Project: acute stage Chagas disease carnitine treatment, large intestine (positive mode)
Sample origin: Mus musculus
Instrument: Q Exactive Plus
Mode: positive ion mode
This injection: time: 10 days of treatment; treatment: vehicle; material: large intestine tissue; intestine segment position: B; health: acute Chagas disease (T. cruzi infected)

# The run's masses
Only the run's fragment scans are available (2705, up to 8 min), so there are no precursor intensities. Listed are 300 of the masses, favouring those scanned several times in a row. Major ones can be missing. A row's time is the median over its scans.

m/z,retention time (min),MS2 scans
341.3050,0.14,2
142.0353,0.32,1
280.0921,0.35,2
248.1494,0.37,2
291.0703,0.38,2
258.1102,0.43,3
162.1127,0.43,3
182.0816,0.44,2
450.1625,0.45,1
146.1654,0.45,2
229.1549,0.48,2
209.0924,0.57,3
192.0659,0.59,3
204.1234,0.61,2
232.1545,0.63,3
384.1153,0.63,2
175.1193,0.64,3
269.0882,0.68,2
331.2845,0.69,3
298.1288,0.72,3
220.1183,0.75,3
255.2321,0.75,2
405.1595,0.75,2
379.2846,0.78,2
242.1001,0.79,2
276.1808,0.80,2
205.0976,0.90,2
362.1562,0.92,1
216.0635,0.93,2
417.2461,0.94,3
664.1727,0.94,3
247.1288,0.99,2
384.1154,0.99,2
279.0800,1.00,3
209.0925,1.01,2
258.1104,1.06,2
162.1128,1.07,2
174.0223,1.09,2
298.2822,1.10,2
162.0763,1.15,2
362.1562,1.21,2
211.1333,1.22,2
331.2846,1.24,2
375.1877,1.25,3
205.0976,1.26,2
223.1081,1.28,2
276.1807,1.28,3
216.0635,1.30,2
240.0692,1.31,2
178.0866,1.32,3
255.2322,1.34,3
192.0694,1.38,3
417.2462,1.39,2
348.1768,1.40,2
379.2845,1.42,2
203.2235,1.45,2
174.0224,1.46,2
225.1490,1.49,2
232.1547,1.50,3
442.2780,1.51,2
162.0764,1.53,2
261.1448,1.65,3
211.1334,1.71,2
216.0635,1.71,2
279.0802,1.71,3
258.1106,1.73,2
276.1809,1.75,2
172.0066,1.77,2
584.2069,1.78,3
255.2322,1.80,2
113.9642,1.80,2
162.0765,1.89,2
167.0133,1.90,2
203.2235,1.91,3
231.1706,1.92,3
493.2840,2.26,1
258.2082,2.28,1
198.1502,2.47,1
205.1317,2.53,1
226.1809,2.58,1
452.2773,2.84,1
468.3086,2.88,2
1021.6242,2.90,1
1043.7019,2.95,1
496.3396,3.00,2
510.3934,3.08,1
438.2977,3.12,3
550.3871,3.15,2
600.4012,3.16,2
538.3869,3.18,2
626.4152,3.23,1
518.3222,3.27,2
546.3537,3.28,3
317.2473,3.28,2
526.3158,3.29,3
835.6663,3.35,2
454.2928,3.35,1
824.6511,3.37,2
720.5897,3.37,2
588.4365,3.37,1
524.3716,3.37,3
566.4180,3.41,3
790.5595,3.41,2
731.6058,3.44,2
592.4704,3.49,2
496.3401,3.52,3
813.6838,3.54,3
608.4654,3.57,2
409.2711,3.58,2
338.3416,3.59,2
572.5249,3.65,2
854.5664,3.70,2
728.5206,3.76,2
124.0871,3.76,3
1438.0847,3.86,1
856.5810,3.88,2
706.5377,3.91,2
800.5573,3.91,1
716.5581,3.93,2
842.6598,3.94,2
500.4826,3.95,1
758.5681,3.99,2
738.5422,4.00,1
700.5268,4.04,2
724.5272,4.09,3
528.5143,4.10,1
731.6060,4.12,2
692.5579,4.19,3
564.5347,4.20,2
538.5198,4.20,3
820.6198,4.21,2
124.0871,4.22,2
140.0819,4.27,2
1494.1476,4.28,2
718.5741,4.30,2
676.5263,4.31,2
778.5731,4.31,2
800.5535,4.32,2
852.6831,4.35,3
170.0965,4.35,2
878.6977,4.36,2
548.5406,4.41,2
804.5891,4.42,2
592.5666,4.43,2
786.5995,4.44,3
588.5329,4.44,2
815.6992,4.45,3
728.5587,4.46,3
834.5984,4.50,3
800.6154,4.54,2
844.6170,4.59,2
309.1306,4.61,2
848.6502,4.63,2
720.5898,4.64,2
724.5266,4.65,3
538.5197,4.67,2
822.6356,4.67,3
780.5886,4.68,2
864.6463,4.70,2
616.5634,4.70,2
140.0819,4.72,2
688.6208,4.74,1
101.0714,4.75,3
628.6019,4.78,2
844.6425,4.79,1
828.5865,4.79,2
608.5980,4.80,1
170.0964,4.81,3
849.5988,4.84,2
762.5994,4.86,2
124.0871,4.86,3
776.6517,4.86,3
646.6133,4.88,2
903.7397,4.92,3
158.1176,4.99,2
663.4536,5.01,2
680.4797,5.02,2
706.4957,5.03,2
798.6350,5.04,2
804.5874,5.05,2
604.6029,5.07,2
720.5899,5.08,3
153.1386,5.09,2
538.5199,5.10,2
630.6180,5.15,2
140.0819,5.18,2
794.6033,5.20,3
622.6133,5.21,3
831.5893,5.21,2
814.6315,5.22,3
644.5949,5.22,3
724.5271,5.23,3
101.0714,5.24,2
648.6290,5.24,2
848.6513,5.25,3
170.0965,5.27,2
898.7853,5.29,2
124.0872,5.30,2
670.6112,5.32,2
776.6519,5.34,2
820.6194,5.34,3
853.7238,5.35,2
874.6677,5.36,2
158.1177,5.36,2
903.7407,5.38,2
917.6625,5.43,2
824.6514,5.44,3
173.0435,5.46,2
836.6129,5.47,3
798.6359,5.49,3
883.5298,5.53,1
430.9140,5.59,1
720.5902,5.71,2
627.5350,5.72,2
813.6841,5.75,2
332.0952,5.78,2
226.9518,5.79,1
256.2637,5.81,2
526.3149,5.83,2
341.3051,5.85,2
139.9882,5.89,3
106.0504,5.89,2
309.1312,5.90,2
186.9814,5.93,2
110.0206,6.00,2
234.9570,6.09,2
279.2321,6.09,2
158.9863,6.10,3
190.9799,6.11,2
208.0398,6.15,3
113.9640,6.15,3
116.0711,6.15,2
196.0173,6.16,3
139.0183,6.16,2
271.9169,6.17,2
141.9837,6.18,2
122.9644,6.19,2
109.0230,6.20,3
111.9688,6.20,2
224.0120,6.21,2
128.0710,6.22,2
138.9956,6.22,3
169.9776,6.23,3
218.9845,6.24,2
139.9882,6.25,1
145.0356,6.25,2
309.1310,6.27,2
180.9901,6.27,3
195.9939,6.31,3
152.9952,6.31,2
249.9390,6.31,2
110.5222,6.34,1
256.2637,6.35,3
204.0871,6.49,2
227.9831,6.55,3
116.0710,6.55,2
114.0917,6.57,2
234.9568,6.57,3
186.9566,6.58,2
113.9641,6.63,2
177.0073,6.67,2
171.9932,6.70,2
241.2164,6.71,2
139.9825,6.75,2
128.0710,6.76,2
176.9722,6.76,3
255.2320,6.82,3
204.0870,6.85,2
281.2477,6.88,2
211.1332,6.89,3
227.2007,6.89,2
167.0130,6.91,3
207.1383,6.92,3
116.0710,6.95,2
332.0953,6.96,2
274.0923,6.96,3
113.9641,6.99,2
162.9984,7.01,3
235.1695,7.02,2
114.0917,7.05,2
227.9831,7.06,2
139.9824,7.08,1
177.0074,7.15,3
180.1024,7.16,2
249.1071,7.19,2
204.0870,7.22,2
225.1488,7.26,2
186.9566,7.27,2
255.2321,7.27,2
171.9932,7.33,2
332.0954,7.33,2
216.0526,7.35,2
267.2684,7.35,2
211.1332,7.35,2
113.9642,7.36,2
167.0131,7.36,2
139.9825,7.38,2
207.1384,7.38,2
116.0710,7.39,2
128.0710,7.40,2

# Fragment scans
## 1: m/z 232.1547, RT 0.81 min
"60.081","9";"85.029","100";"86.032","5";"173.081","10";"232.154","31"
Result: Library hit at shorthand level: CAR 4:0 | C11H21NO4 | [M+H]+. The spectrum gives chain length, not branching or attachment site.
Assigned peaks:
232.154: precursor
173.081: C8H13O4+ (loss of C3H9N)
85.029: C4H5O2+
60.081: C3H10N+

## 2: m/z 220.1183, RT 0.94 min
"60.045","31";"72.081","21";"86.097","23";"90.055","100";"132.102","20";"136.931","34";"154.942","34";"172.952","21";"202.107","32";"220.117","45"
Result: Likely pantothenic acid, CC(C)(CO)C(O)C(=O)NCCC(=O)O (C9H17NO5, [M+H]+).
Assigned peaks:
220.117: precursor
202.107: C9H16NO4+ (loss of H2O)
132.102: C6H14NO2+ (loss of C3H4O3)
90.055: C3H8NO2+
86.097: C5H12N+
72.081: C4H10N+
60.045: C2H6NO+
Possible structures for C9H17NO5 [M+H]+ (probability):
pantothenic acid, CC(C)(CO)C(O)C(=O)NCCC(=O)O: 0.83
other: 0.17

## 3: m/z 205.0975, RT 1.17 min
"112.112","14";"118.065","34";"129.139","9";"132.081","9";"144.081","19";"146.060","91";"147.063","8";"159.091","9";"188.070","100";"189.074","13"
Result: [M+H]+ of Tryptophan (C11H12N2O2); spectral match. NC(Cc1c[nH]c2ccccc12)C(=O)O.
Assigned peaks:
188.070: C11H10NO2+ (loss of NH3)
159.091: C10H11N2+ tryptophan immonium
146.060: C9H8NO+ (loss of C2H5NO)
144.081: C10H10N+ (loss of CH3NO2)
132.081: C9H10N+ (*Cc1c[nH]c2ccccc12)
118.065: C8H8N+ (*c1c[nH]c2ccccc12)

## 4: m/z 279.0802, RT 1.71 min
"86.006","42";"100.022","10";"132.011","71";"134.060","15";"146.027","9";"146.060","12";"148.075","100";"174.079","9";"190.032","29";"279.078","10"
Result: Likely O=C(O)C1CSC(Cc2c[nH]c3ccc(O)cc23)N1 (C13H14N2O3S, [M+H]+). Class: Carboxylic acids and derivatives.
Assigned peaks:
279.078: precursor
190.032: C10H8NOS+ (loss of C3H7NO2)
148.075: C9H10NO+ (*Cc1c[nH]c2ccc(O)cc12)
146.060: C9H8NO+ (*Cc1c[nH]c2ccc(O)cc12)
146.027: C5H8NO2S+ (*CC1NC(C(=O)O)CS1)
134.060: C8H8NO+ (*c1c[nH]c2ccc(O)cc12)
132.011: C4H6NO2S+ (*C1NC(C(=O)O)CS1)
100.022: C4H6NS+
86.006: C3H4NS+
Possible structures for C13H14N2O3S [M+H]+ (probability):
O=C(O)C1CSC(Cc2c[nH]c3ccc(O)cc23)N1: 0.72
other: 0.28

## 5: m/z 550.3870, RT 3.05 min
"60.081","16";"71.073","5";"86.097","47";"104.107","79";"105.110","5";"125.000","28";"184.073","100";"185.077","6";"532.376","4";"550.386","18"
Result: Fragments are those of a lysophosphatidylcholine. Mass fits LPC 20:1, C28H56NO7P, as [M+H]+.
Assigned peaks:
550.386: precursor
532.376: C28H55NO6P+ (loss of H2O)
184.073: C5H15NO4P+
125.000: C2H6O4P+
104.107: C5H14NO+
86.097: C5H12N+
60.081: C3H10N+

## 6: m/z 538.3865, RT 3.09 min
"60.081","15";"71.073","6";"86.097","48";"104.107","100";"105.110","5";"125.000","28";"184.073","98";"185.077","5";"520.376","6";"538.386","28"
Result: [M+H]+ of LPC 19:0, C27H56NO7P (rule-based lipid annotation). The spectrum gives chain length, not branching or attachment site.
Assigned peaks:
538.386: precursor
520.376: C27H55NO6P+ (loss of H2O)
184.073: C5H15NO4P+
125.000: C2H6O4P+
104.107: C5H14NO+
86.097: C5H12N+
60.081: C3H10N+

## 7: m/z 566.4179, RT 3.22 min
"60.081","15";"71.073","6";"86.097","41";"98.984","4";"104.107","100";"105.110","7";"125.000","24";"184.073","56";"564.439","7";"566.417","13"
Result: Fragments are those of a lysophosphatidylcholine. Mass fits LPC 21:0, C29H60NO7P, as [M+H]+.
Assigned peaks:
566.417: precursor
184.073: C5H15NO4P+
125.000: C2H6O4P+
104.107: C5H14NO+
86.097: C5H12N+
60.081: C3H10N+

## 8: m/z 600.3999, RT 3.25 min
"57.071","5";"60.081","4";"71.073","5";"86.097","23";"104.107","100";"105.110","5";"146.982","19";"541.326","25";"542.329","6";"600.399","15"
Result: Lipid LPC 22:1 (C30H60NO7P, [M+Na]+); chains and positions are not fixed.
Assigned peaks:
600.399: precursor
541.326: C27H51NaO7P+ (loss of C3H9N)
146.982: C2H5NaO4P+
104.107: C5H14NO+
86.097: C5H12N+
60.081: C3H10N+
57.071: C4H9+

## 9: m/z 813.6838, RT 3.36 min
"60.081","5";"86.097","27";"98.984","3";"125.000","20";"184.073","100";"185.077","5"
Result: sphingomyelin; SM 42:2;O2; C47H93N2O6P; [M+H]+. Sum composition; the individual chains are not resolved.
Assigned peaks:
184.073: C5H15NO4P+
125.000: C2H6O4P+
86.097: C5H12N+
60.081: C3H10N+

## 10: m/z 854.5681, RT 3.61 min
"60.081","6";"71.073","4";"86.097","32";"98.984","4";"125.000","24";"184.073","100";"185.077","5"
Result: Level 3: PC 42:10 | C50H80NO8P | [M+H]+. Only the total of carbons and double bonds is known.
Assigned peaks:
184.073: C5H15NO4P+
125.000: C2H6O4P+
98.984: H4O4P+
86.097: C5H12N+
60.081: C3H10N+

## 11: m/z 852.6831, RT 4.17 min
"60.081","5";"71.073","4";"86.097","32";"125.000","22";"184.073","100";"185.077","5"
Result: Level 3: PC O-42:4 | C50H94NO7P | [M+H]+.
Assigned peaks:
184.073: C5H15NO4P+
125.000: C2H6O4P+
86.097: C5H12N+
60.081: C3H10N+

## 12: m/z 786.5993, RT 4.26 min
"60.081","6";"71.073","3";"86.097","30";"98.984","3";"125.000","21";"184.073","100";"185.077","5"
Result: phosphatidylcholine; PC 36:2; C44H84NO8P; [M+H]+.
Assigned peaks:
184.073: C5H15NO4P+
125.000: C2H6O4P+
86.097: C5H12N+
60.081: C3H10N+

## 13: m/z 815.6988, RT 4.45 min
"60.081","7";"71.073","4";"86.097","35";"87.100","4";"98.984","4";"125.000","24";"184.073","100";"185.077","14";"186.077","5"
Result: Level 3: SM 42:1;O2 | C47H95N2O6P | [M+H]+.
Assigned peaks:
184.073: C5H15NO4P+
125.000: C2H6O4P+
86.097: C5H12N+
60.081: C3H10N+

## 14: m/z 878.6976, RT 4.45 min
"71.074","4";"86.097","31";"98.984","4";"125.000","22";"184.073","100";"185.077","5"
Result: Lipid: PC O-44:5 (C52H96NO7P, [M+H]+). Sum composition; the individual chains are not resolved.
Assigned peaks:
184.073: C5H15NO4P+
125.000: C2H6O4P+
98.984: H4O4P+
86.097: C5H12N+

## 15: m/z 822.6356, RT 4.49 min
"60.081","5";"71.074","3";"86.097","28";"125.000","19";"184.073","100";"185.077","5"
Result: [M+H]+ of PC O-40:5, C48H88NO7P (rule-based lipid annotation).
Assigned peaks:
184.073: C5H15NO4P+
125.000: C2H6O4P+
86.097: C5H12N+
60.081: C3H10N+

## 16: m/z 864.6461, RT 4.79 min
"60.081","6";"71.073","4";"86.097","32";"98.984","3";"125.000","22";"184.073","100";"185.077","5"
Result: PC 42:5, C50H90NO8P, [M+H]+; phosphatidylcholine by its class-specific fragments. Only the total of carbons and double bonds is known.
Assigned peaks:
184.073: C5H15NO4P+
125.000: C2H6O4P+
86.097: C5H12N+
60.081: C3H10N+

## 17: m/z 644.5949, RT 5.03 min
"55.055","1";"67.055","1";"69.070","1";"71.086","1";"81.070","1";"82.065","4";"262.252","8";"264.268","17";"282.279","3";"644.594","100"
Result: Tentatively the lipid Cer 40:1;O2 (C40H79NO3, [M+Na]+).
Assigned peaks:
644.594: precursor
282.279: C18H36NO+
82.065: C5H8N+
81.070: C6H9+
71.086: C5H11+
69.070: C5H9+
67.055: C5H7+
55.055: C4H7+

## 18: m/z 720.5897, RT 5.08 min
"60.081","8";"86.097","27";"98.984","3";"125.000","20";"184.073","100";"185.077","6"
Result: Lipid: PC O-32:0 (C40H82NO7P, [M+H]+). Sum composition; the individual chains are not resolved.
Assigned peaks:
184.073: C5H15NO4P+
125.000: C2H6O4P+
86.097: C5H12N+
60.081: C3H10N+

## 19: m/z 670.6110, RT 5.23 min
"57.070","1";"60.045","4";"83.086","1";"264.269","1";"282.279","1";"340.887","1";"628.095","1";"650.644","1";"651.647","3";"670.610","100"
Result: Lipid Cer 42:2;O2 (C42H81NO3, [M+Na]+); chains and positions are not fixed. This ion alone may not settle the call.
Assigned peaks:
670.610: precursor
282.279: C18H36NO+
264.269: C18H34N+
83.086: C6H11+
60.045: C2H6NO+
57.070: C4H9+

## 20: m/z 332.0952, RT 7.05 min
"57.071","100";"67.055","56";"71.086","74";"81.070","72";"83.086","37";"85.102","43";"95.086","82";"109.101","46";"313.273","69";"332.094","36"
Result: [M+Na]+ of C11H19NO9; a weak lead is N-acetylneuraminate, CC(=O)NC1C(O)CC(O)(C(=O)O)OC1C(O)C(O)CO or something close to it. This ion alone may not settle the call.
Assigned peaks:
332.094: precursor
109.101: C8H13+
95.086: C7H11+
85.102: C6H13+
83.086: C6H11+
81.070: C6H9+
71.086: C5H11+
67.055: C5H7+
57.071: C4H9+

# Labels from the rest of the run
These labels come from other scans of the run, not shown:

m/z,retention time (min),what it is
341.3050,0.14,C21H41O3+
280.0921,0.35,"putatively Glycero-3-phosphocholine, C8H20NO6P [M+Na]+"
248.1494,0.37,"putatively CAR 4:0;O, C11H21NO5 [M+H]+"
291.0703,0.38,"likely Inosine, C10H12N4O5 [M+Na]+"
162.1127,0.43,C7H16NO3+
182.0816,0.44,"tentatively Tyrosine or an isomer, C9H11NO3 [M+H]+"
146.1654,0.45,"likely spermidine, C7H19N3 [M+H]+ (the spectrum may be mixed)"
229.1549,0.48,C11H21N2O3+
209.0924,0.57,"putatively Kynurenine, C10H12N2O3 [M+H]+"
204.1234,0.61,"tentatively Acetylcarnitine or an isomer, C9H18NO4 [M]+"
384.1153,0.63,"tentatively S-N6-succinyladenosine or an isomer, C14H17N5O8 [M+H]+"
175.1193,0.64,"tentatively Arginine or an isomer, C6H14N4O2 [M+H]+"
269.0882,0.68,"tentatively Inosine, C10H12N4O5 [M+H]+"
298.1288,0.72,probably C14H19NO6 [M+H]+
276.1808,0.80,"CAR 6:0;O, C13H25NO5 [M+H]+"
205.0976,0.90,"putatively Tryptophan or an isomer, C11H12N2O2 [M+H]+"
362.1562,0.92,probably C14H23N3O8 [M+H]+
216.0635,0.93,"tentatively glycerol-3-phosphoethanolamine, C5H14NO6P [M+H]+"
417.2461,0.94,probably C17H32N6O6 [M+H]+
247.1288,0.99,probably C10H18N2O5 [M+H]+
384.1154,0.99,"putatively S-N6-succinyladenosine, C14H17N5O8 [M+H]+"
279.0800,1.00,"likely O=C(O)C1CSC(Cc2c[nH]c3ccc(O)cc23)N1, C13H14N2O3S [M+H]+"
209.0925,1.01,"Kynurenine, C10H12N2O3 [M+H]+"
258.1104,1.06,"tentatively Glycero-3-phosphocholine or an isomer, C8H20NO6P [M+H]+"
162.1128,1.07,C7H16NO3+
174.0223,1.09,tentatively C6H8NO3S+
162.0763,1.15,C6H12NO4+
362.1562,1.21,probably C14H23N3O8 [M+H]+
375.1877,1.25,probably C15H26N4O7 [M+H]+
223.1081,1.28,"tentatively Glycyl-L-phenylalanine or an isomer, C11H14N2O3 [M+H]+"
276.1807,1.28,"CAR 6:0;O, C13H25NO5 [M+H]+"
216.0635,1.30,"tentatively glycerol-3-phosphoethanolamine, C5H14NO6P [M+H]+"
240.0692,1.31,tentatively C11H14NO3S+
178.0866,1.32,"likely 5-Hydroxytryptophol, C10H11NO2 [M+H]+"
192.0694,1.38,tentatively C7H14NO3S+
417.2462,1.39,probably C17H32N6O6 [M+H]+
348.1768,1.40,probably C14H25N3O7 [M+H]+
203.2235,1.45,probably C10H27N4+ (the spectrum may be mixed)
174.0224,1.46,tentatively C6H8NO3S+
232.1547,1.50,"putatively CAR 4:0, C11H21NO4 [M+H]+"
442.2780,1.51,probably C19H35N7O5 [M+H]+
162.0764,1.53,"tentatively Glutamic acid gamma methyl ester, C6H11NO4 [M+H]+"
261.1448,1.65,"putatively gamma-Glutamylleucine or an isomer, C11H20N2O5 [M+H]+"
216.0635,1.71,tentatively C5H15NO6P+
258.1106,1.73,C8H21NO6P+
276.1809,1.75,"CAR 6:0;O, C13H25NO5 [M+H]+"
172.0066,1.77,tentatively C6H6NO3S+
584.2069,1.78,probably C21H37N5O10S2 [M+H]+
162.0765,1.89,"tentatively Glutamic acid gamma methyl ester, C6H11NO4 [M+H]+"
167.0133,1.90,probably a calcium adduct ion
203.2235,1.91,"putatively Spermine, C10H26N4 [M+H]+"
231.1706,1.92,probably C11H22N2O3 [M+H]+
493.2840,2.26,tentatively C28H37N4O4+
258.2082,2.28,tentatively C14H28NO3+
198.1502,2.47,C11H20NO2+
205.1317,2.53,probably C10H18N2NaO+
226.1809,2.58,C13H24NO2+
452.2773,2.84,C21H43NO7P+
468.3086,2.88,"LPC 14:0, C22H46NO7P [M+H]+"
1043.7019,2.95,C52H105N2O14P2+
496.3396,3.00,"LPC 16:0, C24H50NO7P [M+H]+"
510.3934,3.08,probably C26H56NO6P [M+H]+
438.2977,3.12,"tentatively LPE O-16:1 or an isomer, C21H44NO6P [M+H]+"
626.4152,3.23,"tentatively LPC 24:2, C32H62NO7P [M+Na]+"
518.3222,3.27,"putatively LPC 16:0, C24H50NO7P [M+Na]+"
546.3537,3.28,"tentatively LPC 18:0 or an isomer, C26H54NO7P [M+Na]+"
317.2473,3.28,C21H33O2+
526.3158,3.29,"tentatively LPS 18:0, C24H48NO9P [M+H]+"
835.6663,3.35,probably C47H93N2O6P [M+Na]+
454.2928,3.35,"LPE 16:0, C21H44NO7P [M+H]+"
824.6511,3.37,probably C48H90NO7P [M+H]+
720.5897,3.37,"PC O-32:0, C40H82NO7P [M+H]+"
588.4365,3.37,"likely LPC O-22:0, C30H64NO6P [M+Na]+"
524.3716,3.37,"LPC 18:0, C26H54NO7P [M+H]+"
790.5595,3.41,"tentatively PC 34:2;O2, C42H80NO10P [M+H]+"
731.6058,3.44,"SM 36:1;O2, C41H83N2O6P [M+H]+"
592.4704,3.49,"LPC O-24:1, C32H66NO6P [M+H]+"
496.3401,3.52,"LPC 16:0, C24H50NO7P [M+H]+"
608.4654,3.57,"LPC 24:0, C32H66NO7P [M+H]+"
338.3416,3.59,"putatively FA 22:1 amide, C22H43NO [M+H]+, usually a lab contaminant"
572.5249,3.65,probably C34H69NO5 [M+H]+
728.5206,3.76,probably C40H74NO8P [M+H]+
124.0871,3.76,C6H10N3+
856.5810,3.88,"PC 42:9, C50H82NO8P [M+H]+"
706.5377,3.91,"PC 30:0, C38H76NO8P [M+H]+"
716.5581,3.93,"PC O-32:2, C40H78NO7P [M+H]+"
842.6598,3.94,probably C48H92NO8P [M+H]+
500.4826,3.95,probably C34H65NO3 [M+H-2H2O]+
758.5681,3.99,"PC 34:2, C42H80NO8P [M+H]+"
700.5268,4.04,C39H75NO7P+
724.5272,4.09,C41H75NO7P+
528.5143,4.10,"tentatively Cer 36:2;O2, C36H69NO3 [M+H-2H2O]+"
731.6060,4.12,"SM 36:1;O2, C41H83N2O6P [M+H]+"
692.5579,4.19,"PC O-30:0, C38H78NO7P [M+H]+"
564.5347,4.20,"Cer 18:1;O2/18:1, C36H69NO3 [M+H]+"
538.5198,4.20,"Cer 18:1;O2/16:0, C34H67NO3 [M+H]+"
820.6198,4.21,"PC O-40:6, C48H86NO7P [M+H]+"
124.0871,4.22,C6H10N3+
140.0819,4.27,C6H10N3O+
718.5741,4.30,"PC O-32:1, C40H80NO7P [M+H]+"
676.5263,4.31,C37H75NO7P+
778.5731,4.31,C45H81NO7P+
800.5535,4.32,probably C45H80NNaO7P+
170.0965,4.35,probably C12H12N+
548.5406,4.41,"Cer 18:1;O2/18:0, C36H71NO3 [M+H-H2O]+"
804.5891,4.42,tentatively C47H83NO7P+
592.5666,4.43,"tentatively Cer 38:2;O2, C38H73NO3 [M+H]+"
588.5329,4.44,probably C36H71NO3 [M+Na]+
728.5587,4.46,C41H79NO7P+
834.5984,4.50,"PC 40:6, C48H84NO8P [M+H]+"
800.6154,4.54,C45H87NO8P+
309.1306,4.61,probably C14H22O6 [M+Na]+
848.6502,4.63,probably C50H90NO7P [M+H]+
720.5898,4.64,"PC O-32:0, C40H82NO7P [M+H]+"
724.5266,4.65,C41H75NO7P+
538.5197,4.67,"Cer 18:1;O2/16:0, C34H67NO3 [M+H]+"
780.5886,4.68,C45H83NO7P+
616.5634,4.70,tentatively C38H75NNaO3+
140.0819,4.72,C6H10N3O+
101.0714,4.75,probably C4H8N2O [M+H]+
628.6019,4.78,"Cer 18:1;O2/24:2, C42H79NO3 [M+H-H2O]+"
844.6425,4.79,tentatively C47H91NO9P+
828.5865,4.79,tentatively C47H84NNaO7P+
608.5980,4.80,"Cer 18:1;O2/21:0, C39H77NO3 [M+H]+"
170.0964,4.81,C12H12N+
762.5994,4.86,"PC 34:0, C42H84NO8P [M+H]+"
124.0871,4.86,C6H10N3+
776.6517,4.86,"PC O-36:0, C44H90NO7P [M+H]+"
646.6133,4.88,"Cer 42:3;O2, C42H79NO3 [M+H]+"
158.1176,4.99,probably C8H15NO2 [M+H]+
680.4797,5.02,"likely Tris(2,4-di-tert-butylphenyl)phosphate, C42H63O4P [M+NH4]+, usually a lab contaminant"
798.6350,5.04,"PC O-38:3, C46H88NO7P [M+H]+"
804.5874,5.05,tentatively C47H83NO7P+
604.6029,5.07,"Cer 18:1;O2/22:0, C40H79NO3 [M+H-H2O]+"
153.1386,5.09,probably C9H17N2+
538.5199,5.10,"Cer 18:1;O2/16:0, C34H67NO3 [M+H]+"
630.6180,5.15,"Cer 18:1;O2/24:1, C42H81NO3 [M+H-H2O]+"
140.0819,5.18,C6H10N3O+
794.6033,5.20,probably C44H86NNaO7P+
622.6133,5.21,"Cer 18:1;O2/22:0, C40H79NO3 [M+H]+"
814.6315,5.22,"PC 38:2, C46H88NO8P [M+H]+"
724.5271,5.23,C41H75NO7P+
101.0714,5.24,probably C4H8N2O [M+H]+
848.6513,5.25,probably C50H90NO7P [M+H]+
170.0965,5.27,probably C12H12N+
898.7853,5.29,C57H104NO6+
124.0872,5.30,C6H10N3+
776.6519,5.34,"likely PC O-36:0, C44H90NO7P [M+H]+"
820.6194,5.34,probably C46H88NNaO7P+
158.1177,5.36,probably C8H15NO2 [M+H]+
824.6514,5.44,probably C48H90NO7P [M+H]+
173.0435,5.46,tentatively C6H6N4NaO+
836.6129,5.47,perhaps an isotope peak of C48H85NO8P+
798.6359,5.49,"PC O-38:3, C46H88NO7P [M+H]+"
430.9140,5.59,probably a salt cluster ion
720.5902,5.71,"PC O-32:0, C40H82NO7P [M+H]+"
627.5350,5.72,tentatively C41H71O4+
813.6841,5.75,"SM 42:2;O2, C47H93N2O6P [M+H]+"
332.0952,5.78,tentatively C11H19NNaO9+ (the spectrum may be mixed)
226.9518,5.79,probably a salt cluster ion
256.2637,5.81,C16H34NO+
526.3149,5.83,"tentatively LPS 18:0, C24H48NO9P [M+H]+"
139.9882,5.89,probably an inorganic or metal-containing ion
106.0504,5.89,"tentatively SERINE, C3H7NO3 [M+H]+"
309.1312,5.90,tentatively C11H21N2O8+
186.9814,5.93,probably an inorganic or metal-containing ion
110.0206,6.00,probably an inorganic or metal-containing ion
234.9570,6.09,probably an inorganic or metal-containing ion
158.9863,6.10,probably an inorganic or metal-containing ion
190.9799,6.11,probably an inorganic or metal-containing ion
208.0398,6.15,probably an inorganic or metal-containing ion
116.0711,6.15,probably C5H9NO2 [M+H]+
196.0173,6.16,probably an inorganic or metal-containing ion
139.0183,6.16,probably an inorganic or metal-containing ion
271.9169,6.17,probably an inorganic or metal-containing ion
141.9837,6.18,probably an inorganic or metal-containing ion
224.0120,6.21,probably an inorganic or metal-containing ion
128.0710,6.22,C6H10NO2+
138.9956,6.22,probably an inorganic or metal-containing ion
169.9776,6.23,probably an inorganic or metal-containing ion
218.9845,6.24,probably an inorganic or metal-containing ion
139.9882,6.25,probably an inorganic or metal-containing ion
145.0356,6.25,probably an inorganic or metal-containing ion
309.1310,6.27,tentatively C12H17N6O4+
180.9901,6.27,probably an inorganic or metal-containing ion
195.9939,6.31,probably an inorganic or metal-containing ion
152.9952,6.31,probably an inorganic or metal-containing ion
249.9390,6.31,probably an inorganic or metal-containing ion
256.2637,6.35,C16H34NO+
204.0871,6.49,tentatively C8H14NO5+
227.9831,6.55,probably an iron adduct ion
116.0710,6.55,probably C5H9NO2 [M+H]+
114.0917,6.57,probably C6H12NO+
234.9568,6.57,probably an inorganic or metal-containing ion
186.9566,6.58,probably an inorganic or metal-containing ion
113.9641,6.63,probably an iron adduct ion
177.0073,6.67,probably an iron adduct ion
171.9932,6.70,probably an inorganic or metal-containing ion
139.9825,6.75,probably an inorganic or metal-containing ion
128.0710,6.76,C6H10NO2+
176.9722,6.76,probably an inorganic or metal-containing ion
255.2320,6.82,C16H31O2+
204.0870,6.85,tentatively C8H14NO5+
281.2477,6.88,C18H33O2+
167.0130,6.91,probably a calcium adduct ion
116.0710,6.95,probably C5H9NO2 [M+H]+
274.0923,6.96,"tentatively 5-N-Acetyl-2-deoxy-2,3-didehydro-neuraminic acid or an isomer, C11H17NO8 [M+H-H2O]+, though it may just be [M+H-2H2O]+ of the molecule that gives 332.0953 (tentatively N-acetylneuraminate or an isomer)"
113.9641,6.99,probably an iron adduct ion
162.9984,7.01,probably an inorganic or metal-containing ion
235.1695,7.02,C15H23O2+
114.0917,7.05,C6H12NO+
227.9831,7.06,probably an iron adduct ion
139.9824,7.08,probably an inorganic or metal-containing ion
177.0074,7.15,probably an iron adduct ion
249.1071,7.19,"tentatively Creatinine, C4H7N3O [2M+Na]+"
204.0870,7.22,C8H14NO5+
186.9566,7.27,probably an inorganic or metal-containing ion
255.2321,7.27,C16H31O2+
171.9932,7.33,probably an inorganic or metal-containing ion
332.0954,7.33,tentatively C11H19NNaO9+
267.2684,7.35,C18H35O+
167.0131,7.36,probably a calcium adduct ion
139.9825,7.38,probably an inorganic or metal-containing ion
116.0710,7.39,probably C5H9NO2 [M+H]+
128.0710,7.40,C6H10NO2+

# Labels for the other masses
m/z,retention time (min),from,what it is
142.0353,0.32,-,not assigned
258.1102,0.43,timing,probably [M+H]+ of the molecule that gives 280.0921 (putatively Glycero-3-phosphocholine)
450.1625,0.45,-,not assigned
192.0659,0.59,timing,probably [M+H-NH3]+ of the molecule that gives 209.0924 (putatively Kynurenine)
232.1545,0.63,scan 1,"putatively CAR 4:0, C11H21NO4 [M+H]+"
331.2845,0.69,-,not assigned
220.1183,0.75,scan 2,"likely pantothenic acid, C9H17NO5 [M+H]+"
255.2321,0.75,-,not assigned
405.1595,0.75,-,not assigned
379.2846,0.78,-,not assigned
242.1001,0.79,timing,probably [M+Na]+ of the molecule that gives 220.1183 (likely pantothenic acid)
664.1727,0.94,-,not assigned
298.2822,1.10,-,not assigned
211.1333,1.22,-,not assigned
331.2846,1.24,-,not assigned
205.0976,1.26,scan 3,"putatively Tryptophan, C11H12N2O2 [M+H]+"
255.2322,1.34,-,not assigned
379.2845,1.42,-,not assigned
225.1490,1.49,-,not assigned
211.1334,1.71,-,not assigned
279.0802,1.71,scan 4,"likely O=C(O)C1CSC(Cc2c[nH]c3ccc(O)cc23)N1, C13H14N2O3S [M+H]+"
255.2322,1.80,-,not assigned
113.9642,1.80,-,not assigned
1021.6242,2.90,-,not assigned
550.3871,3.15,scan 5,"LPC 20:1, C28H56NO7P [M+H]+"
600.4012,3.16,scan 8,"LPC 22:1, C30H60NO7P [M+Na]+"
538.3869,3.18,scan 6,"LPC 19:0, C27H56NO7P [M+H]+"
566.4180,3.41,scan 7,"LPC 21:0, C29H60NO7P [M+H]+"
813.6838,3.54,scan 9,"SM 42:2;O2, C47H93N2O6P [M+H]+"
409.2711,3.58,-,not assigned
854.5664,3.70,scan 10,"PC 42:10, C50H80NO8P [M+H]+"
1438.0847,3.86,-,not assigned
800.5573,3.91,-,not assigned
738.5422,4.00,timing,probably [M+Na]+ of the molecule that gives 716.5581 (PC O-32:2)
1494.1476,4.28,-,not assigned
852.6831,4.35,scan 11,"PC O-42:4, C50H94NO7P [M+H]+"
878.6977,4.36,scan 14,"PC O-44:5, C52H96NO7P [M+H]+"
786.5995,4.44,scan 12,"PC 36:2, C44H84NO8P [M+H]+"
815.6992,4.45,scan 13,"SM 42:1;O2, C47H95N2O6P [M+H]+"
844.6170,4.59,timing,probably [M+Na]+ of the molecule that gives 822.6356 (PC O-40:5)
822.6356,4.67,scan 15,"PC O-40:5, C48H88NO7P [M+H]+"
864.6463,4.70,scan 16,"PC 42:5, C50H90NO8P [M+H]+"
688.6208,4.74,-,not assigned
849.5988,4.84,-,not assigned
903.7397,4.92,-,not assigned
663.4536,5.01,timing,"probably [M+H]+ of the molecule that gives 680.4797 (likely Tris(2,4-di-tert-butylphenyl)phosphate), usually a lab contaminant"
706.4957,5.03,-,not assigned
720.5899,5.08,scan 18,"PC O-32:0, C40H82NO7P [M+H]+"
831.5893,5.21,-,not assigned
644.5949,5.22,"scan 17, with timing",probably [M+Na]+ of the molecule that gives 622.6133 (Cer 18:1;O2/22:0)
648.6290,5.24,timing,probably [M+H]+ of the molecule that gives 670.6112 (likely Cer 42:2;O2)
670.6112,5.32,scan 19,"likely Cer 42:2;O2, C42H81NO3 [M+Na]+"
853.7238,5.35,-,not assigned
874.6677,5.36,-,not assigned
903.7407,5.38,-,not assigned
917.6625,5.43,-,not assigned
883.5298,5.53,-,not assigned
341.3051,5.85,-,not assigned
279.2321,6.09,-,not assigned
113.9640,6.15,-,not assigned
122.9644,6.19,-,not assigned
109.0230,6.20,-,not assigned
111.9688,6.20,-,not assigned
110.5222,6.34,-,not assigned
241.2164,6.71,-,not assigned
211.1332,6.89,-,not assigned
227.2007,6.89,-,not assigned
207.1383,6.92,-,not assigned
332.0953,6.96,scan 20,"tentatively N-acetylneuraminate or an isomer, C11H19NO9 [M+Na]+"
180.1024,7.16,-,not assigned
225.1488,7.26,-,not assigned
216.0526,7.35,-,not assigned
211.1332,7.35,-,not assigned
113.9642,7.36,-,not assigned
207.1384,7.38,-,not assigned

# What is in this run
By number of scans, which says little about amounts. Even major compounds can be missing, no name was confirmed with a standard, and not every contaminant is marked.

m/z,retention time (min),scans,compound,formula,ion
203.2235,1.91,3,putatively Spermine,C10H26N4,[M+H]+
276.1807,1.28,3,CAR 6:0;O,C13H25NO5,[M+H]+
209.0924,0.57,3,putatively Kynurenine,C10H12N2O3,[M+H]+
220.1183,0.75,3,likely pantothenic acid,C9H17NO5,[M+H]+
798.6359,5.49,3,PC O-38:3,C46H88NO7P,[M+H]+
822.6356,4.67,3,PC O-40:5,C48H88NO7P,[M+H]+
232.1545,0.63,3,putatively CAR 4:0,C11H21NO4,[M+H]+
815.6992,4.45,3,SM 42:1;O2,C47H95N2O6P,[M+H]+
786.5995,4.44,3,PC 36:2,C44H84NO8P,[M+H]+
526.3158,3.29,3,tentatively LPS 18:0,C24H48NO9P,[M+H]+
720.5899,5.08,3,PC O-32:0,C40H82NO7P,[M+H]+
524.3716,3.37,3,LPC 18:0,C26H54NO7P,[M+H]+
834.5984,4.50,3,PC 40:6,C48H84NO8P,[M+H]+
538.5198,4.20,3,Cer 18:1;O2/16:0,C34H67NO3,[M+H]+
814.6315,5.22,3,PC 38:2,C46H88NO8P,[M+H]+
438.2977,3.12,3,tentatively LPE O-16:1 or an isomer,C21H44NO6P,[M+H]+
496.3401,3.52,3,LPC 16:0,C24H50NO7P,[M+H]+
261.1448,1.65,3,putatively gamma-Glutamylleucine or an isomer,C11H20N2O5,[M+H]+
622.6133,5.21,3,Cer 18:1;O2/22:0,C40H79NO3,[M+H]+
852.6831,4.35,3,PC O-42:4,C50H94NO7P,[M+H]+
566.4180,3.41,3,LPC 21:0,C29H60NO7P,[M+H]+
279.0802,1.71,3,likely O=C(O)C1CSC(Cc2c[nH]c3ccc(O)cc23)N1,C13H14N2O3S,[M+H]+
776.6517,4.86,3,PC O-36:0,C44H90NO7P,[M+H]+
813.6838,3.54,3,SM 42:2;O2,C47H93N2O6P,[M+H]+
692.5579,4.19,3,PC O-30:0,C38H78NO7P,[M+H]+
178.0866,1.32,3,likely 5-Hydroxytryptophol,C10H11NO2,[M+H]+
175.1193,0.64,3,tentatively Arginine or an isomer,C6H14N4O2,[M+H]+
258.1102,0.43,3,putatively Glycero-3-phosphocholine,C8H20NO6P,probably [M+H]+
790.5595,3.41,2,tentatively PC 34:2;O2,C42H80NO10P,[M+H]+
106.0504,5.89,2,tentatively SERINE,C3H7NO3,[M+H]+
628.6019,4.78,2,Cer 18:1;O2/24:2,C42H79NO3,[M+H-H2O]+
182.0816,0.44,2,tentatively Tyrosine or an isomer,C9H11NO3,[M+H]+
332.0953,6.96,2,tentatively N-acetylneuraminate or an isomer,C11H19NO9,[M+Na]+
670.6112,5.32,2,likely Cer 42:2;O2,C42H81NO3,[M+Na]+
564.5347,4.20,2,Cer 18:1;O2/18:1,C36H69NO3,[M+H]+
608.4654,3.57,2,LPC 24:0,C32H66NO7P,[M+H]+
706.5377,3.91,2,PC 30:0,C38H76NO8P,[M+H]+
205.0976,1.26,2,putatively Tryptophan,C11H12N2O2,[M+H]+
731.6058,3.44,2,SM 36:1;O2,C41H83N2O6P,[M+H]+
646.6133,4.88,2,Cer 42:3;O2,C42H79NO3,[M+H]+
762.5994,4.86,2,PC 34:0,C42H84NO8P,[M+H]+
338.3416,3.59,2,"putatively FA 22:1 amide, usually a lab contaminant",C22H43NO,[M+H]+
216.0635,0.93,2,tentatively glycerol-3-phosphoethanolamine,C5H14NO6P,[M+H]+
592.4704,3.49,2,LPC O-24:1,C32H66NO6P,[M+H]+
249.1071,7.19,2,tentatively Creatinine,C4H7N3O,[2M+Na]+
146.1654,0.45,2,likely spermidine (the spectrum may be mixed),C7H19N3,[M+H]+
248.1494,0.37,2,putatively CAR 4:0;O,C11H21NO5,[M+H]+
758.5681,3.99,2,PC 34:2,C42H80NO8P,[M+H]+
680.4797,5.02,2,"likely Tris(2,4-di-tert-butylphenyl)phosphate, usually a lab contaminant",C42H63O4P,[M+NH4]+
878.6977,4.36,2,PC O-44:5,C52H96NO7P,[M+H]+
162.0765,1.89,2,tentatively Glutamic acid gamma methyl ester,C6H11NO4,[M+H]+
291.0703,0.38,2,likely Inosine,C10H12N4O5,[M+Na]+
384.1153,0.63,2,tentatively S-N6-succinyladenosine or an isomer,C14H17N5O8,[M+H]+
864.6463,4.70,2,PC 42:5,C50H90NO8P,[M+H]+
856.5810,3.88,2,PC 42:9,C50H82NO8P,[M+H]+
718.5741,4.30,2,PC O-32:1,C40H80NO7P,[M+H]+
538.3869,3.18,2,LPC 19:0,C27H56NO7P,[M+H]+
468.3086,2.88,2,LPC 14:0,C22H46NO7P,[M+H]+
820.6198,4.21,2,PC O-40:6,C48H86NO7P,[M+H]+
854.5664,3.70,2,PC 42:10,C50H80NO8P,[M+H]+
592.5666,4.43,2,tentatively Cer 38:2;O2,C38H73NO3,[M+H]+
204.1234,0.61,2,tentatively Acetylcarnitine or an isomer,C9H18NO4,[M]+
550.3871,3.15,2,LPC 20:1,C28H56NO7P,[M+H]+
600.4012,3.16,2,LPC 22:1,C30H60NO7P,[M+Na]+
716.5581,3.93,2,PC O-32:2,C40H78NO7P,[M+H]+
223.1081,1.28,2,tentatively Glycyl-L-phenylalanine or an isomer,C11H14N2O3,[M+H]+
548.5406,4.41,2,Cer 18:1;O2/18:0,C36H71NO3,[M+H-H2O]+